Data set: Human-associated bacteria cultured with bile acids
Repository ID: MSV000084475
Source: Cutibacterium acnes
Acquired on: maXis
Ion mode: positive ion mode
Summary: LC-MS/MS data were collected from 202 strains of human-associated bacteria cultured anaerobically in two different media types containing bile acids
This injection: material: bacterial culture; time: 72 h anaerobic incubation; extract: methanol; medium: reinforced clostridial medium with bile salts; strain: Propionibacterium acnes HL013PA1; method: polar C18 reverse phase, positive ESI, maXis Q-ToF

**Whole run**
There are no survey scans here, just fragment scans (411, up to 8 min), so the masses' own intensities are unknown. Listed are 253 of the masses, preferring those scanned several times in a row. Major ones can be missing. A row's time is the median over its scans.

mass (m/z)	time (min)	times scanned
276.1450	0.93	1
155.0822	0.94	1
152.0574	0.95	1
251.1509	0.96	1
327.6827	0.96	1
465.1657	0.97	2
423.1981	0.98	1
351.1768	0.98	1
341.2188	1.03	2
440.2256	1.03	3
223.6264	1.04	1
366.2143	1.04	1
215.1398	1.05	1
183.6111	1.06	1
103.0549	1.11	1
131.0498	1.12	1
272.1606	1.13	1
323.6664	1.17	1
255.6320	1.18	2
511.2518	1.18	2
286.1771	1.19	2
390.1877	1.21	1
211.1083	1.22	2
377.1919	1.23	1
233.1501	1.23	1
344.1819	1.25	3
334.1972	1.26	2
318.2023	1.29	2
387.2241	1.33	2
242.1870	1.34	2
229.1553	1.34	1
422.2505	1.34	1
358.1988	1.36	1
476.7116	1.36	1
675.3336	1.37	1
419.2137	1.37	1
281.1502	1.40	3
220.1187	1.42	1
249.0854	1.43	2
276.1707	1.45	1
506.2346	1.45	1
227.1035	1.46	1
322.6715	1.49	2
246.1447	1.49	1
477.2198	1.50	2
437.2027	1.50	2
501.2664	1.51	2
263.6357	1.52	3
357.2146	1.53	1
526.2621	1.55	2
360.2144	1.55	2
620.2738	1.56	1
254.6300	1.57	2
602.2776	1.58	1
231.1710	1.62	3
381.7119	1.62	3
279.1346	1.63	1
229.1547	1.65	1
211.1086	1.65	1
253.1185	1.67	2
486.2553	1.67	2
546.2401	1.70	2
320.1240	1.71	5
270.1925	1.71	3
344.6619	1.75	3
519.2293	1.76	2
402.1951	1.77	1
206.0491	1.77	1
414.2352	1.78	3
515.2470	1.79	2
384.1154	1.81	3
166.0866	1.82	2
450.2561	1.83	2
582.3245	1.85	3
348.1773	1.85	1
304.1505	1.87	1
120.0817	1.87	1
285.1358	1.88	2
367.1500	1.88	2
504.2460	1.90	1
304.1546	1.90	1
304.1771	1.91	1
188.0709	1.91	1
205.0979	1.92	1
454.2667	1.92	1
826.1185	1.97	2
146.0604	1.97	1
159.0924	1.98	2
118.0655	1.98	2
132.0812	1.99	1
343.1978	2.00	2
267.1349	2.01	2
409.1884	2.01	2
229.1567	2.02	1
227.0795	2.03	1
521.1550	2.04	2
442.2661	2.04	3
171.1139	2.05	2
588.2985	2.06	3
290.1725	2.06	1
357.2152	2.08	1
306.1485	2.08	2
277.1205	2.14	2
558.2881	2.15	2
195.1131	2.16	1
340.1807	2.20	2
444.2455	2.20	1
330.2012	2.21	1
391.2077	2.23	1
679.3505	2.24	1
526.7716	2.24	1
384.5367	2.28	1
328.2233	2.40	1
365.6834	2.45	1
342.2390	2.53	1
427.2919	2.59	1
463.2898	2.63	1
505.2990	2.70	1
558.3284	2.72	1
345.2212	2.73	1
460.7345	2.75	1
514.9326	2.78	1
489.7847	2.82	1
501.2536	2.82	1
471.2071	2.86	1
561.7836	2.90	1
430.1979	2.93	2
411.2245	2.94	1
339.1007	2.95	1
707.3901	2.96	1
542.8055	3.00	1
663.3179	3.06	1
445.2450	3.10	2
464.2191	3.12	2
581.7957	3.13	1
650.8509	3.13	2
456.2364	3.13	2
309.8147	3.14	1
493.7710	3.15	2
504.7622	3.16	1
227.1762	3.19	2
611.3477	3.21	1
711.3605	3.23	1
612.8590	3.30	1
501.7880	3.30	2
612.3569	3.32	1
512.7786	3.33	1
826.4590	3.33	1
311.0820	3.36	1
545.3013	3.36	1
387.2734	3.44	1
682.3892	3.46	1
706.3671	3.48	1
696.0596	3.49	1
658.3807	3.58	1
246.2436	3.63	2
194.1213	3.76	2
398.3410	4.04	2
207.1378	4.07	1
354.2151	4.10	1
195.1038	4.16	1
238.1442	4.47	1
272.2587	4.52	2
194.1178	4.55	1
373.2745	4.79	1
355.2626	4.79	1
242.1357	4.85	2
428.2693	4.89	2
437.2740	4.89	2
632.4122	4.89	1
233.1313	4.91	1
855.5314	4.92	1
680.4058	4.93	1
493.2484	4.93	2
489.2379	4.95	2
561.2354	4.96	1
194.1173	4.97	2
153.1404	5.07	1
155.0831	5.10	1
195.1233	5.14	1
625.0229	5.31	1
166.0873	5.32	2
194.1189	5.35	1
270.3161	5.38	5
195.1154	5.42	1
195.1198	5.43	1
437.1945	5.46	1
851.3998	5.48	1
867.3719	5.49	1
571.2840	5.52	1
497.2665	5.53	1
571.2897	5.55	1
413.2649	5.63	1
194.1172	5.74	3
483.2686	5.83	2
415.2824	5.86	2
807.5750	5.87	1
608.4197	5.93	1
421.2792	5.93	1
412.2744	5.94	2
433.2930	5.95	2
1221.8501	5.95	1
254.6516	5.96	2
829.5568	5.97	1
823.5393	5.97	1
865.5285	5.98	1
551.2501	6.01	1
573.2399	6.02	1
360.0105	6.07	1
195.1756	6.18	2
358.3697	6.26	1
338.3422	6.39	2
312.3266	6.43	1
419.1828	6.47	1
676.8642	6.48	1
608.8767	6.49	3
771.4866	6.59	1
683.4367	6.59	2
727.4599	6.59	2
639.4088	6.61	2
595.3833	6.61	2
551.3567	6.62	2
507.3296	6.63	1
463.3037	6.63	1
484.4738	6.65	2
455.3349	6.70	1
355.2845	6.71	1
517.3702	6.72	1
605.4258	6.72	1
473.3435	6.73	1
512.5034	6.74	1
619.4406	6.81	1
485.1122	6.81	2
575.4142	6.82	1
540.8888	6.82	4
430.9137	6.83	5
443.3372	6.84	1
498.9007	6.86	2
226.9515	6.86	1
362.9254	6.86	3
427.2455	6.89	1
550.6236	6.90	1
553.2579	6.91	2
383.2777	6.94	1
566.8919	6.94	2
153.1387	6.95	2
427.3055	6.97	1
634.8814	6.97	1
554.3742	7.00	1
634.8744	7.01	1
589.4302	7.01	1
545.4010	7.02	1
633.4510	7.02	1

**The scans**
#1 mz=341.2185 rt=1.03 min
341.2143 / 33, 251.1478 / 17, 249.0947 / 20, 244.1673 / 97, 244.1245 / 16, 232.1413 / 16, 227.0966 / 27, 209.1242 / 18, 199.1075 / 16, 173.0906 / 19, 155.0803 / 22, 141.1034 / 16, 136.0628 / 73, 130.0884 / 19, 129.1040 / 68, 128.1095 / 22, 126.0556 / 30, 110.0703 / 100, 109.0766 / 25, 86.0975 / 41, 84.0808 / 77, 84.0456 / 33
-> [M+H]+ of C16H28N4O4; a weak lead is prolylprolyllysine, NCCCCC(NC(=O)C1CCCN1C(=O)C1CCCN1)C(=O)O or something close to it. A better scan would help confirm this.
Possible structures for C16H28N4O4 [M+H]+ (probability):
- prolylprolyllysine, NCCCCC(NC(=O)C1CCCN1C(=O)C1CCCN1)C(=O)O, p=0.32
- not listed, p=0.68
Peak assignments:
- 84.0808 C5H10N+
- 109.0766 C6H9N2+
- 110.0703 C5H8N3+
- 126.0556 C6H8NO2+
- 136.0628 C7H8N2O+•
- 199.1075 C9H15N2O3+
- 209.1242 C6H17N4O4+
- 341.2143 C16H29N4O4+ precursor

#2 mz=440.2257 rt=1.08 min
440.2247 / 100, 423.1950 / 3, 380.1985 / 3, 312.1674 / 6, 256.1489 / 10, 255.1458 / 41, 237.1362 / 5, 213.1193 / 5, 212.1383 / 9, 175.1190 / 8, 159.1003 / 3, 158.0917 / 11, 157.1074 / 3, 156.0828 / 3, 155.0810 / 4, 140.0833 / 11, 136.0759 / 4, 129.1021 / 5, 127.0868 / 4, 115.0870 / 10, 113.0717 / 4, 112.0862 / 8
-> Ion C18H30N7O6+, likely [M+H]+ of C18H29N7O6; structure open. Class: Polypeptides.
Possible structures for C18H29N7O6 [M+H]+ (probability):
- N=C(N)NCCCC(NC(=O)C1CCCN1C(=O)CNC(=O)C1CCC(=O)N1)C(=O)O (in silico), p=0.16
- not listed, p=0.84
Peak assignments:
- 112.0862 C5H10N3+
- 113.0717 C5H9N2O+
- 115.0870 C5H11N2O+
- 127.0868 C6H11N2O+
- 129.1021 C6H13N2O+
- 136.0759 C8H10NO+
- 155.0810 C7H11N2O2+
- 158.0917 C6H12N3O2+
- 175.1190 C6H15N4O2+
- 213.1193 C5H17N4O5+
- 237.1362 C13H19NO3+•
- 255.1458 C11H19N4O3+
- 312.1674 C13H22N5O4+
- 440.2247 C18H30N7O6+ precursor

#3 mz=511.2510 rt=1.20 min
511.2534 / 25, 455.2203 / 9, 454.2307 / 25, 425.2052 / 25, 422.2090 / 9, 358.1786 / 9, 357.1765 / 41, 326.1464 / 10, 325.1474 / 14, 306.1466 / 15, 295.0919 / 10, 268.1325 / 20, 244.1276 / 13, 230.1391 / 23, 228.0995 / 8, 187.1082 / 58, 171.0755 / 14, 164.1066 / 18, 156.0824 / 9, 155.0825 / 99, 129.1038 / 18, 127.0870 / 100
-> [M+H]+ of C22H34N6O8; a weak lead is CC(NC(=O)C1CCCN1C(=O)CNC(=O)C1CC(O)CN1C(=O)C1CCCN1C(=O)CN)C(=O)O or something close to it.
Peak assignments:
- 127.0870 C6H11N2O+
- 164.1066 C10H14NO+
- 171.0755 C7H11N2O3+
- 187.1082 C8H15N2O3+
- 244.1276 C8H16N6O3+•
- 268.1325 C17H18NO2+
- 295.0919 C13H15N2O6+
- 325.1474 C9H21N6O7+
- 326.1464 C13H20N5O5+
- 357.1765 C15H25N4O6+
- 454.2307 C20H32N5O7+
- 511.2534 C22H35N6O8+ precursor

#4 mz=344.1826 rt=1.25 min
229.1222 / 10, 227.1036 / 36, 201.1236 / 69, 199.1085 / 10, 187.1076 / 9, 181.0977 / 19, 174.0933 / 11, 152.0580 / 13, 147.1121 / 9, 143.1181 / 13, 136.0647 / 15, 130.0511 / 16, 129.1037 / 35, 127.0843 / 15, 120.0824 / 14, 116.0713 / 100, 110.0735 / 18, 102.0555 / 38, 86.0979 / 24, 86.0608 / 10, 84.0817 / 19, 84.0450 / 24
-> Ion C15H26N3O6+, likely [M+H]+ of C15H25N3O6; structure open. Class: Carboxylic acids and derivatives.
Possible structures for C15H25N3O6 [M+H]+ (probability):
- Glu-Val-Pro, CC(C)C(NC(=O)C(N)CCC(=O)O)C(=O)N1CCCC1C(=O)O, p=0.47
- Val-Glu-Pro, CC(C)C(N)C(=O)NC(CCC(=O)O)C(=O)N1CCCC1C(=O)O, p=0.03
- not listed, p=0.50
Peak assignments:
- 84.0450 C4H6NO+
- 84.0817 C5H10N+
- 86.0608 C4H8NO+
- 102.0555 C4H8NO2+
- 116.0713 C5H10NO2+
- 143.1181 C7H15N2O+
- 147.1121 C6H15N2O2+
- 152.0580 C7H8N2O2+•
- 181.0977 C9H13N2O2+
- 187.1076 C8H15N2O3+
- 199.1085 C9H15N2O3+
- 201.1236 C9H17N2O3+
- 227.1036 C10H15N2O4+

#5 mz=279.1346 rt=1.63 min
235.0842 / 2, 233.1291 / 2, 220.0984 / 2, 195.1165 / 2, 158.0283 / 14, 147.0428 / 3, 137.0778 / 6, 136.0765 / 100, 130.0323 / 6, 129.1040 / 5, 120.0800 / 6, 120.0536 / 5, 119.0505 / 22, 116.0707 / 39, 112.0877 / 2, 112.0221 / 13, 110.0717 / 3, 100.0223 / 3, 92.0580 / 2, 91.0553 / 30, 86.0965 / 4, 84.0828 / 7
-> [M+H]+ of C14H18N2O4; a weak lead is tyrosyl-proline, NC(Cc1ccc(O)cc1)C(=O)N1CCCC1C(=O)O or something close to it. Class: Carboxylic acids and derivatives. A better scan would help confirm this.
Possible structures for C14H18N2O4 [M+H]+ (probability):
- tyrosyl-proline, NC(Cc1ccc(O)cc1)C(=O)N1CCCC1C(=O)O, p=0.16
- not listed, p=0.84
Peak assignments:
- 116.0707 C5H10NO2+
- 120.0800 C8H10N+
- 136.0765 C8H10NO+

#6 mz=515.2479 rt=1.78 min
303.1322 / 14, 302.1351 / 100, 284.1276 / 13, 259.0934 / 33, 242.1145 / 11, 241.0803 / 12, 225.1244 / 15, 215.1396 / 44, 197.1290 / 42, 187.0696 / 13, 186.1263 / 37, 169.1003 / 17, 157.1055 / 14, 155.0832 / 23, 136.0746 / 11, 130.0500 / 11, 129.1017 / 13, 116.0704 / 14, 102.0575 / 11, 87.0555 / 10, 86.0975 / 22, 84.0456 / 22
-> Ion C21H35N6O9+, likely [M+H]+ of C21H34N6O9; structure open. Class: Carboxylic acids and derivatives. A better scan would help confirm this.
Possible structures for C21H34N6O9 [M+H]+ (probability):
- CC(C)C(NC(=O)C(N)CC(N)=O)C(=O)N1CCCC1C(=O)NCC(=O)NC(CCC(=O)O)C(=O)O (in silico), p=0.17
- not listed, p=0.83
Peak assignments:
- 87.0555 C3H7N2O+
- 116.0704 C5H10NO2+
- 129.1017 C6H13N2O+
- 130.0500 C5H8NO3+
- 136.0746 C6H8N4+•
- 169.1003 C13H13+
- 187.0696 C5H9N5O3+•
- 197.1290 C10H17N2O2+
- 215.1396 C10H19N2O3+
- 225.1244 C11H17N2O3+
- 242.1145 C10H16N3O4+
- 302.1351 C12H20N3O6+

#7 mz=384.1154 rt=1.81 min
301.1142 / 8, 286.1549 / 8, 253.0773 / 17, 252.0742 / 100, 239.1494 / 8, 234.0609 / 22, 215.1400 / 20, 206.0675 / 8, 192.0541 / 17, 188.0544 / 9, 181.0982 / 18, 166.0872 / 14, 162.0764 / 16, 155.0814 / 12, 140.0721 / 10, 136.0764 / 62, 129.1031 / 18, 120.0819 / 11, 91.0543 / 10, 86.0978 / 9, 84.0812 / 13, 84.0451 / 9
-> [M+H]+ of C14H17N5O8, probably S-N6-succinyladenosine, O=C(O)CC(Nc1ncnc2c1ncn2C1OC(CO)C(O)C1O)C(=O)O. Class: Purine nucleosides.
Possible structures for C14H17N5O8 [M+H]+ (probability):
- S-N6-succinyladenosine, O=C(O)CC(Nc1ncnc2c1ncn2C1OC(CO)C(O)C1O)C(=O)O, p=0.78
- not listed, p=0.22
Peak assignments:
- 84.0451 C4H6NO+
- 84.0812 C5H10N+
- 91.0543 C7H7+
- 129.1031 C6H13N2O+
- 136.0764 C8H10NO+
- 155.0814 C7H11N2O2+
- 162.0764 C6H12NO4+
- 166.0872 C9H12NO2+
- 181.0982 C9H13N2O2+
- 188.0544 C7H10NO5+
- 206.0675 C8H8N5O2+
- 252.0742 C11H12N2O5+•
- 301.1142 C11H17N4O6+

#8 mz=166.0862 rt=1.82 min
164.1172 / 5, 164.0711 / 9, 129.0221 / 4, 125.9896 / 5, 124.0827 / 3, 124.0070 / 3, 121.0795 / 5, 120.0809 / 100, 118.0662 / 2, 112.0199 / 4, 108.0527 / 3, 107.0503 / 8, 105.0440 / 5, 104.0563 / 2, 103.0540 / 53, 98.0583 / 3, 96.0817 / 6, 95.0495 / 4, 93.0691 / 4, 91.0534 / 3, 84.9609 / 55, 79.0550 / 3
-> [M+H]+ of C9H11NO2, probably Phenylalanine, NC(Cc1ccccc1)C(=O)O. Class: Carboxylic acids and derivatives.
Possible structures for C9H11NO2 [M+H]+ (probability):
- Phenylalanine, NC(Cc1ccccc1)C(=O)O, p=0.88
- not listed, p=0.12
Peak assignments:
- 96.0817 C6H10N+
- 103.0540 C8H7+
- 120.0809 C8H10N+ phenylalanine immonium

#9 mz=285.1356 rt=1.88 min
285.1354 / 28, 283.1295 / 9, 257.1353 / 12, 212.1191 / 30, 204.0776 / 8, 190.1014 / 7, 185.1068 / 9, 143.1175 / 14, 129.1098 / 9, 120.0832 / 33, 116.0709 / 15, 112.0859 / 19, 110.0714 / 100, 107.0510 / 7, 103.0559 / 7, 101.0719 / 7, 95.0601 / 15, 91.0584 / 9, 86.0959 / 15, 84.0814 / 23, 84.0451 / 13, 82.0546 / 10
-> Ion C15H17N4O2+, likely [M+H]+ of C15H16N4O2; structure open. A better scan would help confirm this.
Peak assignments:
- 84.0451 C4H6NO+
- 84.0814 C5H10N+
- 86.0959 C5H12N+
- 95.0601 C5H7N2+
- 110.0714 C5H8N3+
- 112.0859 C5H10N3+
- 116.0709 C5H10NO2+
- 185.1068 C12H13N2+
- 204.0776 C10H10N3O2+
- 212.1191 C13H14N3+

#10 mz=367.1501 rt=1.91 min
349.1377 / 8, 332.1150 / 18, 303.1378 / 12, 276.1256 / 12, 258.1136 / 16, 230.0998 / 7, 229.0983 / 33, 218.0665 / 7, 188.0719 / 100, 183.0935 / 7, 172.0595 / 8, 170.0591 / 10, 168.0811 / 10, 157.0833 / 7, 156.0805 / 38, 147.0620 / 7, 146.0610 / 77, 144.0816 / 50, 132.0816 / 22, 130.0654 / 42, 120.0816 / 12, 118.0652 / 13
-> [M+H]+ of C17H22N2O7, probably 1-beta-D-Glucopyranosyl-L-tryptophan, NC(Cc1cn(C2OC(CO)C(O)C(O)C2O)c2ccccc12)C(=O)O. Class: Nucleoside and nucleotide analogues.
Possible structures for C17H22N2O7 [M+H]+ (probability):
- 1-beta-D-Glucopyranosyl-L-tryptophan, NC(Cc1cn(C2OC(CO)C(O)C(O)C2O)c2ccccc12)C(=O)O, p=0.71
- Tryptophan 2-C-mannoside, NC(Cc1c(C2OC(CO)C(O)C(O)C2O)[nH]c2ccccc12)C(=O)O, p=0.09
- not listed, p=0.20
Peak assignments:
- 118.0652 C8H8N+
- 120.0816 C8H10N+
- 130.0654 C9H8N+ indolylmethyl (quinolinium)
- 132.0816 C9H10N+
- 144.0816 C10H10N+
- 146.0610 C9H8NO+
- 156.0805 C11H10N+
- 168.0811 C12H10N+
- 170.0591 C11H8NO+
- 172.0595 C7H10NO4+
- 218.0665 C8H12NO6+
- 229.0983 C13H13N2O2+
- 258.1136 C15H16NO3+
- 349.1377 C17H21N2O6+

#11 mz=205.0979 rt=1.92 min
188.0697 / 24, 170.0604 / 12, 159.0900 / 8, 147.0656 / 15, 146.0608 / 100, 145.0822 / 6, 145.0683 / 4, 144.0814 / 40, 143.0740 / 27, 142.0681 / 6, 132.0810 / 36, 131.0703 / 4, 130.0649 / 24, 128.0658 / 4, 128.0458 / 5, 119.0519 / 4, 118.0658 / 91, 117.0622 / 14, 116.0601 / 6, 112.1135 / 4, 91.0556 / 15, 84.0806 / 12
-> Level 3: C11H12N2O2 | [M+H]+ | Tryptophan or isomer | NC(Cc1c[nH]c2ccccc12)C(=O)O. Belongs to Organoheterocyclic compounds / Indoles and derivatives.
Peak assignments:
- 118.0658 C8H8N+
- 130.0649 C9H8N+
- 132.0810 C9H10N+
- 144.0814 C10H10N+
- 146.0608 C9H8NO+
- 170.0604 C11H8NO+
- 188.0697 C11H10NO2+

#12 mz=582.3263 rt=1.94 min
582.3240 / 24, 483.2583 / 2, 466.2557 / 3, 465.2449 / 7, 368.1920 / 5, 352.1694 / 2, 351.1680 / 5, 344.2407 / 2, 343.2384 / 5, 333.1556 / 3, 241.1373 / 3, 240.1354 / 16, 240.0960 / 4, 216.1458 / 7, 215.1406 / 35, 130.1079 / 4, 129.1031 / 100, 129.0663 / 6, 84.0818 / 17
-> Ion C26H44N7O8+, likely [M+H]+ of C26H43N7O8; structure open. Class: Polypeptides.
Peak assignments:
- 129.0663 C5H9N2O2+
- 129.1031 C6H13N2O+
- 215.1406 C13H17N3+•
- 343.2384 C21H31N2O2+
- 368.1920 C16H26N5O5+
- 465.2449 C21H33N6O6+
- 582.3240 C26H44N7O8+ precursor

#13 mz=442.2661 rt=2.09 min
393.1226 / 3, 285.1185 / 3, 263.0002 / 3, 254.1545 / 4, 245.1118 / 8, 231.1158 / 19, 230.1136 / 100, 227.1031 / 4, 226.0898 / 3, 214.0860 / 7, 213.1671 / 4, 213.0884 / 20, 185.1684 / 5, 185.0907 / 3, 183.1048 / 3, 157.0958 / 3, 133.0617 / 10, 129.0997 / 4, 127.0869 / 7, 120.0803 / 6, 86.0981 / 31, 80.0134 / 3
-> Ion C20H36N5O6+, likely [M+H]+ of C20H35N5O6; structure open.
Possible structures for C20H35N5O6 [M+H]+ (probability):
- CC(C)CC(N)C(=O)NC(C(=O)N1CCCC1C(=O)NC(CC(N)=O)C(=O)O)C(C)C (in silico), p=0.09
- CCC(C)C(N)C(=O)NC(C(=O)N1CCCC1C(=O)NC(CC(N)=O)C(=O)O)C(C)C (in silico), p=0.06
- not listed, p=0.85
Peak assignments:
- 120.0803 C8H10N+
- 127.0869 C6H11N2O+
- 133.0617 C4H9N2O3+
- 213.0884 C12H11N3O+•
- 214.0860 C13H12NO2+
- 230.1136 C9H16N3O4+

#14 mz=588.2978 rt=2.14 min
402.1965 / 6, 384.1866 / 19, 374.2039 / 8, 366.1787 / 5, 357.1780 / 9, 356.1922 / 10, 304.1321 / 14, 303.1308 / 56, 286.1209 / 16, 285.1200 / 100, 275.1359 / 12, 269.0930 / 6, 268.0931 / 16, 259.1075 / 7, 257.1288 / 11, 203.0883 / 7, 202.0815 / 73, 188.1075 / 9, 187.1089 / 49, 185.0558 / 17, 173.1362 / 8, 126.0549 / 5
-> Ion C24H42N7O10+, likely [M+H]+ of C24H41N7O10; structure open. Class: Carboxylic acids and derivatives.
Peak assignments:
- 126.0549 C6H8NO2+
- 185.0558 C7H9N2O4+
- 188.1075 C12H14NO+
- 202.0815 C7H12N3O4+
- 257.1288 C15H17N2O2+
- 259.1075 C14H15N2O3+
- 269.0930 C15H13N2O3+
- 275.1359 C10H19N4O5+
- 285.1200 C11H17N4O5+
- 303.1308 C11H19N4O6+
- 357.1780 C15H25N4O6+

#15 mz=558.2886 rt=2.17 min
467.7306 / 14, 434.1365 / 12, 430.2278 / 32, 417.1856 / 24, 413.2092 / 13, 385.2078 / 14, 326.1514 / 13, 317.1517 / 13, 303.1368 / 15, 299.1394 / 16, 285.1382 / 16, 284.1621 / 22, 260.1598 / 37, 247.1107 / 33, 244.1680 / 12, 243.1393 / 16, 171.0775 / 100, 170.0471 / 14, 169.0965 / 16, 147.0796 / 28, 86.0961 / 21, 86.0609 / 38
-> Ion C23H40N7O9+, likely [M+H]+ of C23H39N7O9; structure open. A better scan would help confirm this.
Peak assignments:
- 86.0609 C4H8NO+
- 86.0961 C5H12N+
- 147.0796 C10H11O+
- 169.0965 C8H13N2O2+
- 243.1393 C16H19O2+
- 247.1107 C18H15O+
- 260.1598 C11H22N3O4+
- 285.1382 C20H17N2+
- 299.1394 C17H19N2O3+
- 385.2078 C17H29N4O6+
- 417.1856 C18H29N2O9+

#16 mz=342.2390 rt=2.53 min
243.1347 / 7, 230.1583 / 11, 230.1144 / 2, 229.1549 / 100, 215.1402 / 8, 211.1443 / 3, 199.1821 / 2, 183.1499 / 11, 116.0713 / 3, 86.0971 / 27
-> Level 3: C17H31N3O4 | [M+H]+ | diprotin A or isomer | CCC(C)C(N)C(=O)N1CCCC1C(=O)NC(C(=O)O)C(C)CC. Class: Organic acids and derivatives > Carboxylic acids and derivatives.
Peak assignments:
- 86.0971 C5H12N+
- 183.1499 C10H19N2O+
- 211.1443 C11H19N2O2+
- 229.1549 C11H21N2O3+

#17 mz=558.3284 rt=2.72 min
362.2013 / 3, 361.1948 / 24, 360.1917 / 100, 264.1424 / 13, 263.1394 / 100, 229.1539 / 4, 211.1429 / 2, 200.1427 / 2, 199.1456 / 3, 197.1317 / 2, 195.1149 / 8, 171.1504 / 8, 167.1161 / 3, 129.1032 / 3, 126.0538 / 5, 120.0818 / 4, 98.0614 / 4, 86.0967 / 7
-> Likely CC(C)C(N)C(=O)NC(C(=O)N1CCCC1C(=O)N1CCCC1C(=O)NC(Cc1ccccc1)C(=O)O)C(C)C or a close isomer (C29H43N5O6, [M+H]+). Class: Polypeptides.
Peak assignments:
- 86.0967 C5H12N+
- 263.1394 C14H19N2O3+
- 360.1917 C19H26N3O4+

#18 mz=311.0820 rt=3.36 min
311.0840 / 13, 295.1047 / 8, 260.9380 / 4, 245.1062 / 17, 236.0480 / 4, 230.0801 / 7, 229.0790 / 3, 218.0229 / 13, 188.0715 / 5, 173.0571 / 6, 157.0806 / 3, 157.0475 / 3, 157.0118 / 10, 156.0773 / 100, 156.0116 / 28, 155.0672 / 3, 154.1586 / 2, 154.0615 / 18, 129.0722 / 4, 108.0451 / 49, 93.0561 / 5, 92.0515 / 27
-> Tentative: Sulfadimethoxine (C12H14N4O4S, [M+H]+), COc1cc(NS(=O)(=O)c2ccc(N)cc2)nc(OC)n1, or a close isomer. Ambiguous: Sulfadoxine (COc1ncnc(NS(=O)(=O)c2ccc(N)cc2)c1OC) fits too. Belongs to Benzene and substituted derivatives.
Peak assignments:
- 108.0451 C6H6NO+
- 154.0615 C6H8N3O2+
- 156.0116 C6H6NO2S+
- 156.0773 C6H10N3O2+
- 218.0229 C6H8N3O4S+
- 311.0840 C12H15N4O4S+ precursor

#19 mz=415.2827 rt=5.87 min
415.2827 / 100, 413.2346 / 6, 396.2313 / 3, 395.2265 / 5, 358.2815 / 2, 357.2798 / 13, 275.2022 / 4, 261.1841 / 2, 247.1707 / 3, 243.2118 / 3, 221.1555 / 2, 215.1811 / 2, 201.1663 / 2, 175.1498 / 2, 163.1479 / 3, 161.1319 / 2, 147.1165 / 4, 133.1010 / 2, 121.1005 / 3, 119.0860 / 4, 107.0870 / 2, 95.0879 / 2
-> Likely Deoxycholic acid, CC(CCC(=O)O)C1CCC2C3CCC4CC(O)CCC4(C)C3CC(O)C12C or a close isomer (C24H40O4, [M+Na]+). Class: Steroids and steroid derivatives.
Possible structures for C24H40O4 [M+Na]+ (probability):
- Deoxycholic acid, CC(CCC(=O)O)C1CCC2C3CCC4CC(O)CCC4(C)C3CC(O)C12C, p=0.18
- CC(CCC(=O)O)C1CCC2C3CCC4CC(O)CCC4(C)C3C(O)CC12C, p=0.06
- CC(CCC(=O)O)C1CC(O)C2C3CCC4CC(O)CCC4(C)C3CCC12C, p=0.06
- Isodeoxycholic acid, CC(CCC(=O)O)C1CCC2C3C(O)CC4CCCCC4(C)C3CC(O)C12C, p=0.05
- COC(=O)CC(C)C1CCC2C3C(O)CC4CC(O)CCC4(C)C3CCC12C, p=0.04
- not listed, p=0.61
Peak assignments:
- 119.0860 C9H11+
- 121.1005 C9H13+
- 133.1010 C10H13+
- 147.1165 C11H15+
- 161.1319 C12H17+
- 163.1479 C12H19+
- 243.2118 C18H27+
- 247.1707 C16H23O2+
- 261.1841 C17H25O2+
- 357.2798 C24H37O2+
- 415.2827 C24H40NaO4+ precursor

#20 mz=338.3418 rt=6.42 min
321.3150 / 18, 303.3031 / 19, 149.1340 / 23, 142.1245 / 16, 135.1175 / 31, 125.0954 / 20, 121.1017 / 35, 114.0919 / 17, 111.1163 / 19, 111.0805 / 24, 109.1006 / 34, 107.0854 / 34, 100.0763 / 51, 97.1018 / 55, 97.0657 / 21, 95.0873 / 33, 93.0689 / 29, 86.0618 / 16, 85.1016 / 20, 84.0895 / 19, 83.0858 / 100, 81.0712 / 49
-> Ion C22H44NO+, likely [M+H]+ of C22H43NO; structure open. Class: Fatty Acyls.
Peak assignments:
- 83.0858 C6H11+
- 85.1016 C6H13+
- 93.0689 C7H9+
- 97.0657 C6H9O+
- 97.1018 C7H13+
- 100.0763 C5H10NO+
- 107.0854 C8H11+
- 109.1006 C8H13+
- 111.0805 C7H11O+
- 111.1163 C8H15+
- 114.0919 C6H12NO+
- 121.1017 C9H13+
- 125.0954 C8H13O+
- 135.1175 C10H15+
- 303.3031 C22H39+
- 321.3150 C22H41O+

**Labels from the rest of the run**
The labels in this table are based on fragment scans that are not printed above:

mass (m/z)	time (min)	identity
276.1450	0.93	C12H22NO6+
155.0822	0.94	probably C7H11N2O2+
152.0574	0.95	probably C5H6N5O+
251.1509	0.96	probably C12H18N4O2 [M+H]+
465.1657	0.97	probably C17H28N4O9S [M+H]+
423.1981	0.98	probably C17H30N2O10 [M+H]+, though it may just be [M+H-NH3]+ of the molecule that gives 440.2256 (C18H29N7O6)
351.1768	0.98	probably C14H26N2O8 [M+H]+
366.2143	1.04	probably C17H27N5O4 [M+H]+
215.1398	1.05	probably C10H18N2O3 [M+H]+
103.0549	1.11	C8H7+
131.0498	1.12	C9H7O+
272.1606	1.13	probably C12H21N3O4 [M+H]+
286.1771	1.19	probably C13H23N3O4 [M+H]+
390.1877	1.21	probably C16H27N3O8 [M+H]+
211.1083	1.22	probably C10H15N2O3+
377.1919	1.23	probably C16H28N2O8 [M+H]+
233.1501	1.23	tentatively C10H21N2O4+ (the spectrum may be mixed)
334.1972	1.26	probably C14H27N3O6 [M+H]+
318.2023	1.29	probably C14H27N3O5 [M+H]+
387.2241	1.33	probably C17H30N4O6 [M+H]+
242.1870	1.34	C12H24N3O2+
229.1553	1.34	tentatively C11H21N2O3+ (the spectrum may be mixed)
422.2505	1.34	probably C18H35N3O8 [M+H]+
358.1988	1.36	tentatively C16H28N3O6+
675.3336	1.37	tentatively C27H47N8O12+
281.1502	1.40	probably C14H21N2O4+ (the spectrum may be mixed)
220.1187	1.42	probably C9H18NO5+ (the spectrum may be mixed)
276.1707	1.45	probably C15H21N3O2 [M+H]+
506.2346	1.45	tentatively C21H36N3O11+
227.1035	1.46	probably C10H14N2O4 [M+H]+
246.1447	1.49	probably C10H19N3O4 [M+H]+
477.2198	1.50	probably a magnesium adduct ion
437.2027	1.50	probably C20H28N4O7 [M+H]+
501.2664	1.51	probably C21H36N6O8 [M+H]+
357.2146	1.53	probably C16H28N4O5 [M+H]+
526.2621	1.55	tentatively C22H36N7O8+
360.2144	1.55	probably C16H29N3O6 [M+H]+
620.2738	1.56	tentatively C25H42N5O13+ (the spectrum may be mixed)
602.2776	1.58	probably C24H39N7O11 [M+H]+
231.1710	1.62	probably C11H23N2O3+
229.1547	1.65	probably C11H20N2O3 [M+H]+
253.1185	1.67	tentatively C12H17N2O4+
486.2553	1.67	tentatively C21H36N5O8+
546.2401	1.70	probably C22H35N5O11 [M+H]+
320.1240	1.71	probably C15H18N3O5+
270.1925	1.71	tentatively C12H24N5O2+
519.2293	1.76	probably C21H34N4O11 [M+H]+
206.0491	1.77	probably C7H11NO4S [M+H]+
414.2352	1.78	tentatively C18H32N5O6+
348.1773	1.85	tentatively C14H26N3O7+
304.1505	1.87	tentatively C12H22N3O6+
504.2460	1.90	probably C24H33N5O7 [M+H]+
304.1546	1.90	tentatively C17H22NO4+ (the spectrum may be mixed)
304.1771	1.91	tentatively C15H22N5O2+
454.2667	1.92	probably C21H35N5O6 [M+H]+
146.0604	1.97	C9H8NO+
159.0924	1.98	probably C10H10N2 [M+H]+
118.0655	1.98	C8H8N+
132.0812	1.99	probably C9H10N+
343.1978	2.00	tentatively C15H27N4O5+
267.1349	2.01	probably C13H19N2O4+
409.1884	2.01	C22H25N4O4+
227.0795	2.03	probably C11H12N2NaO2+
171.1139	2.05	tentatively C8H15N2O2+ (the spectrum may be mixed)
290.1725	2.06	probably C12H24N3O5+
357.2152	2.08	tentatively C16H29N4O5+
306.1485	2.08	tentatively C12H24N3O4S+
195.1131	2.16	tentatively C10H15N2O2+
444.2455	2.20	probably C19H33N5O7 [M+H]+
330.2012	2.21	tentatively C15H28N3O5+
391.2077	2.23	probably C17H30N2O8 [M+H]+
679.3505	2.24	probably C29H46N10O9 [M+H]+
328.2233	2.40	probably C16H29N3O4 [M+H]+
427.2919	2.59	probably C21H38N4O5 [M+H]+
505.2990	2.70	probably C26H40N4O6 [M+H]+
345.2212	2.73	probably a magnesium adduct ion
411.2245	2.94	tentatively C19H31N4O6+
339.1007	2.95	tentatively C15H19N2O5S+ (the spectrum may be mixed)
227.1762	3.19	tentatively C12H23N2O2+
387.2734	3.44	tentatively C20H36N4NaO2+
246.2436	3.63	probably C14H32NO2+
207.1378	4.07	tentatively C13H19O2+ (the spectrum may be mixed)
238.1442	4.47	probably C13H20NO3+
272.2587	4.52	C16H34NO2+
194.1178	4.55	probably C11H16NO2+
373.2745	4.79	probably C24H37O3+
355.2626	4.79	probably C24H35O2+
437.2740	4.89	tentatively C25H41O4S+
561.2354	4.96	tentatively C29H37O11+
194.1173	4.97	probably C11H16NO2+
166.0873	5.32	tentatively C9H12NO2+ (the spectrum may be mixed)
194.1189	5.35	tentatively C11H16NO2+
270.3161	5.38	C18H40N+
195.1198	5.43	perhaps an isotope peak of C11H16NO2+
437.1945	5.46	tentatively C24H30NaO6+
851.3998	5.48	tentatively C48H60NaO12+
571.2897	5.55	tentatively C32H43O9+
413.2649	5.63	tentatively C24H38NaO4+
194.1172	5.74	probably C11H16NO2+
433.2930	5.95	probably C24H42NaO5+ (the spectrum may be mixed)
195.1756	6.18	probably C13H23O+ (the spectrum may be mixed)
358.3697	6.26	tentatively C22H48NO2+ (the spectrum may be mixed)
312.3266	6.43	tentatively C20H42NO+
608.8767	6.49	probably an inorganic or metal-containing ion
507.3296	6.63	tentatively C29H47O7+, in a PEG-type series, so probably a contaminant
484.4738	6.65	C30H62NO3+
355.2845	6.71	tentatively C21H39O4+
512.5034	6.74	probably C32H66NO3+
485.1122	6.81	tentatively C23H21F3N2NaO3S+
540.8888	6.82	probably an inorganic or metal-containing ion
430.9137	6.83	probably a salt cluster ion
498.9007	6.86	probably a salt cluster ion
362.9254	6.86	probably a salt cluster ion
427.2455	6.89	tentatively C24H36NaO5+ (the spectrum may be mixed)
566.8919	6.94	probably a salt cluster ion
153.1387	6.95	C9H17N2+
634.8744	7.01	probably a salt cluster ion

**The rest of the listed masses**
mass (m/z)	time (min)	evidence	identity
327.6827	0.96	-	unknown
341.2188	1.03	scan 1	tentatively prolylprolyllysine or an isomer, C16H28N4O4 [M+H]+
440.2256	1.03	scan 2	probably C18H29N7O6 [M+H]+
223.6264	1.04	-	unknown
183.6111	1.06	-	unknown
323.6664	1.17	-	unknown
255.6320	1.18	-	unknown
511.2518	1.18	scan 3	tentatively CC(NC(=O)C1CCCN1C(=O)CNC(=O)C1CC(O)CN1C(=O)C1CCCN1C(=O)CN)C(=O)O or an isomer, C22H34N6O8 [M+H]+
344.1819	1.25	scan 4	probably C15H25N3O6 [M+H]+
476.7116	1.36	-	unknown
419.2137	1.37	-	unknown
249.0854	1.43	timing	probably [M+Na]+ of the molecule that gives 227.1035 (C10H14N2O4)
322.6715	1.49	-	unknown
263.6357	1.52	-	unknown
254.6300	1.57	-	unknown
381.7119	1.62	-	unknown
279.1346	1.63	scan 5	tentatively tyrosyl-proline or an isomer, C14H18N2O4 [M+H]+
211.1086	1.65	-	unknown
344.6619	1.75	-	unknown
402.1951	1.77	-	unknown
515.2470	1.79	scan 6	probably C21H34N6O9 [M+H]+
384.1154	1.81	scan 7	likely S-N6-succinyladenosine, C14H17N5O8 [M+H]+
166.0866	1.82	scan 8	likely Phenylalanine, C9H11NO2 [M+H]+
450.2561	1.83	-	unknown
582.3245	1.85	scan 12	probably C26H43N7O8 [M+H]+
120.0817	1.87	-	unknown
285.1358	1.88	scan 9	probably C15H16N4O2 [M+H]+
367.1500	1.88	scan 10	likely 1-beta-D-Glucopyranosyl-L-tryptophan, C17H22N2O7 [M+H]+
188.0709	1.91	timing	probably [M+H-NH3]+ of the molecule that gives 205.0979 (tentatively Tryptophan or an isomer)
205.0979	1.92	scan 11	tentatively Tryptophan or an isomer, C11H12N2O2 [M+H]+
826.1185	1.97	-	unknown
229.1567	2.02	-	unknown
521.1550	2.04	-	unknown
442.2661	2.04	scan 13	probably C20H35N5O6 [M+H]+
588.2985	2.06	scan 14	probably C24H41N7O10 [M+H]+
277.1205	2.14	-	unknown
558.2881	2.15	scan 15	probably C23H39N7O9 [M+H]+
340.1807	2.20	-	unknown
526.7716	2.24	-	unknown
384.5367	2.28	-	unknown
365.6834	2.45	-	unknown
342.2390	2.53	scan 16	tentatively diprotin A or an isomer, C17H31N3O4 [M+H]+
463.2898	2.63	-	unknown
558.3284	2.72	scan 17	likely CC(C)C(N)C(=O)NC(C(=O)N1CCCC1C(=O)N1CCCC1C(=O)NC(Cc1ccccc1)C(=O)O)C(C)C or an isomer, C29H43N5O6 [M+H]+
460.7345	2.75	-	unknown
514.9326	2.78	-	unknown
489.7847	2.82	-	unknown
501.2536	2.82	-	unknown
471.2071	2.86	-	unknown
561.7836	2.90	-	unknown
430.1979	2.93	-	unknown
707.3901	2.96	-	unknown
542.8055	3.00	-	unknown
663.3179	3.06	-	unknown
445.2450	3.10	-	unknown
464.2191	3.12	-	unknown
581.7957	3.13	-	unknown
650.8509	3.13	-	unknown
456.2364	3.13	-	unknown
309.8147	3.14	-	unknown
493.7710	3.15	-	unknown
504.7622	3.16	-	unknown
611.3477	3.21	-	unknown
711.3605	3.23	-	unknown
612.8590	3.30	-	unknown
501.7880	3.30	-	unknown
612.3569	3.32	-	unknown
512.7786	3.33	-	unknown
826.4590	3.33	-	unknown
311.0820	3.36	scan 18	tentatively Sulfadimethoxine or an isomer, C12H14N4O4S [M+H]+, often an added standard
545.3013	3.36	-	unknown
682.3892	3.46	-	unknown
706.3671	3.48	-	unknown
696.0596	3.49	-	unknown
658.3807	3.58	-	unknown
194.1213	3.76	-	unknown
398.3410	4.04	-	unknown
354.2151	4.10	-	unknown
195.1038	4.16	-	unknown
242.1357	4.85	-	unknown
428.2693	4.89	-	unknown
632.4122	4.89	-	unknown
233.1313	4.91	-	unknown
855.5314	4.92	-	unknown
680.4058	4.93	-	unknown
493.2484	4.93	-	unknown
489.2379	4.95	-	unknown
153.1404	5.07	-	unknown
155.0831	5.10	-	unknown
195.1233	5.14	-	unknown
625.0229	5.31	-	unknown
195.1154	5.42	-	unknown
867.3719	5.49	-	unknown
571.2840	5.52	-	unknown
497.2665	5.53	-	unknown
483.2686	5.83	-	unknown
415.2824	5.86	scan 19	likely Deoxycholic acid or an isomer, C24H40O4 [M+Na]+
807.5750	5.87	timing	probably [2M+Na]+ of the molecule that gives 415.2824 (likely Deoxycholic acid or an isomer)
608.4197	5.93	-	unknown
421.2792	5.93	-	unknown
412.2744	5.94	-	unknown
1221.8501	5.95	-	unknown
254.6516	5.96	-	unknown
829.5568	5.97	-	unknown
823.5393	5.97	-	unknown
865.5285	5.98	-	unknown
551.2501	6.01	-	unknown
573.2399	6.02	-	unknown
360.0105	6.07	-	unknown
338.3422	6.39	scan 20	probably C22H43NO [M+H]+
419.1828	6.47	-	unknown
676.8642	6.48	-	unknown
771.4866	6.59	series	probably an ethoxylated polymer, in a series 44.026 Da apart in neutral mass
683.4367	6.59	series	probably an ethoxylated polymer, in a series 44.026 Da apart in neutral mass
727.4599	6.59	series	probably an ethoxylated polymer, in a series 44.026 Da apart in neutral mass
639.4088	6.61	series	probably an ethoxylated polymer, in a series 44.026 Da apart in neutral mass
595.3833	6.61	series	probably an ethoxylated polymer, in a series 44.026 Da apart in neutral mass
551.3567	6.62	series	probably an ethoxylated polymer, in a series 44.026 Da apart in neutral mass
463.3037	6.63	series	probably an ethoxylated polymer, in a series 44.026 Da apart in neutral mass
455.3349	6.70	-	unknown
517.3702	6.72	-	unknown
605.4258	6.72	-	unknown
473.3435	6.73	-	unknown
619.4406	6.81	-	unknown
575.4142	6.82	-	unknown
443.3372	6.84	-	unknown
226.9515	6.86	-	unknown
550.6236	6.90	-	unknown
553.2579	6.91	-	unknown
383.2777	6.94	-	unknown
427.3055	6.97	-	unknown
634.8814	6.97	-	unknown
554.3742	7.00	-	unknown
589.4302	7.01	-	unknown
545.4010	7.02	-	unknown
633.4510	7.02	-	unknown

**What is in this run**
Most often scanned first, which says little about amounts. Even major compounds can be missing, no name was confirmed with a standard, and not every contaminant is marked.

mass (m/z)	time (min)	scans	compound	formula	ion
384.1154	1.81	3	likely S-N6-succinyladenosine	C14H17N5O8	[M+H]+
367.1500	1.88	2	likely 1-beta-D-Glucopyranosyl-L-tryptophan	C17H22N2O7	[M+H]+
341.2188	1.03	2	tentatively prolylprolyllysine or an isomer	C16H28N4O4	[M+H]+
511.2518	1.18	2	tentatively CC(NC(=O)C1CCCN1C(=O)CNC(=O)C1CC(O)CN1C(=O)C1CCCN1C(=O)CN)C(=O)O or an isomer	C22H34N6O8	[M+H]+
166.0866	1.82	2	likely Phenylalanine	C9H11NO2	[M+H]+
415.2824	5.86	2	likely Deoxycholic acid or an isomer	C24H40O4	[M+Na]+
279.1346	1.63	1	tentatively tyrosyl-proline or an isomer	C14H18N2O4	[M+H]+
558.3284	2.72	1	likely CC(C)C(N)C(=O)NC(C(=O)N1CCCC1C(=O)N1CCCC1C(=O)NC(Cc1ccccc1)C(=O)O)C(C)C or an isomer	C29H43N5O6	[M+H]+
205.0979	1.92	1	tentatively Tryptophan or an isomer	C11H12N2O2	[M+H]+
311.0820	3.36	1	tentatively Sulfadimethoxine or an isomer, often an added standard	C12H14N4O4S	[M+H]+
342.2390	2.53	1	tentatively diprotin A or an isomer	C17H31N3O4	[M+H]+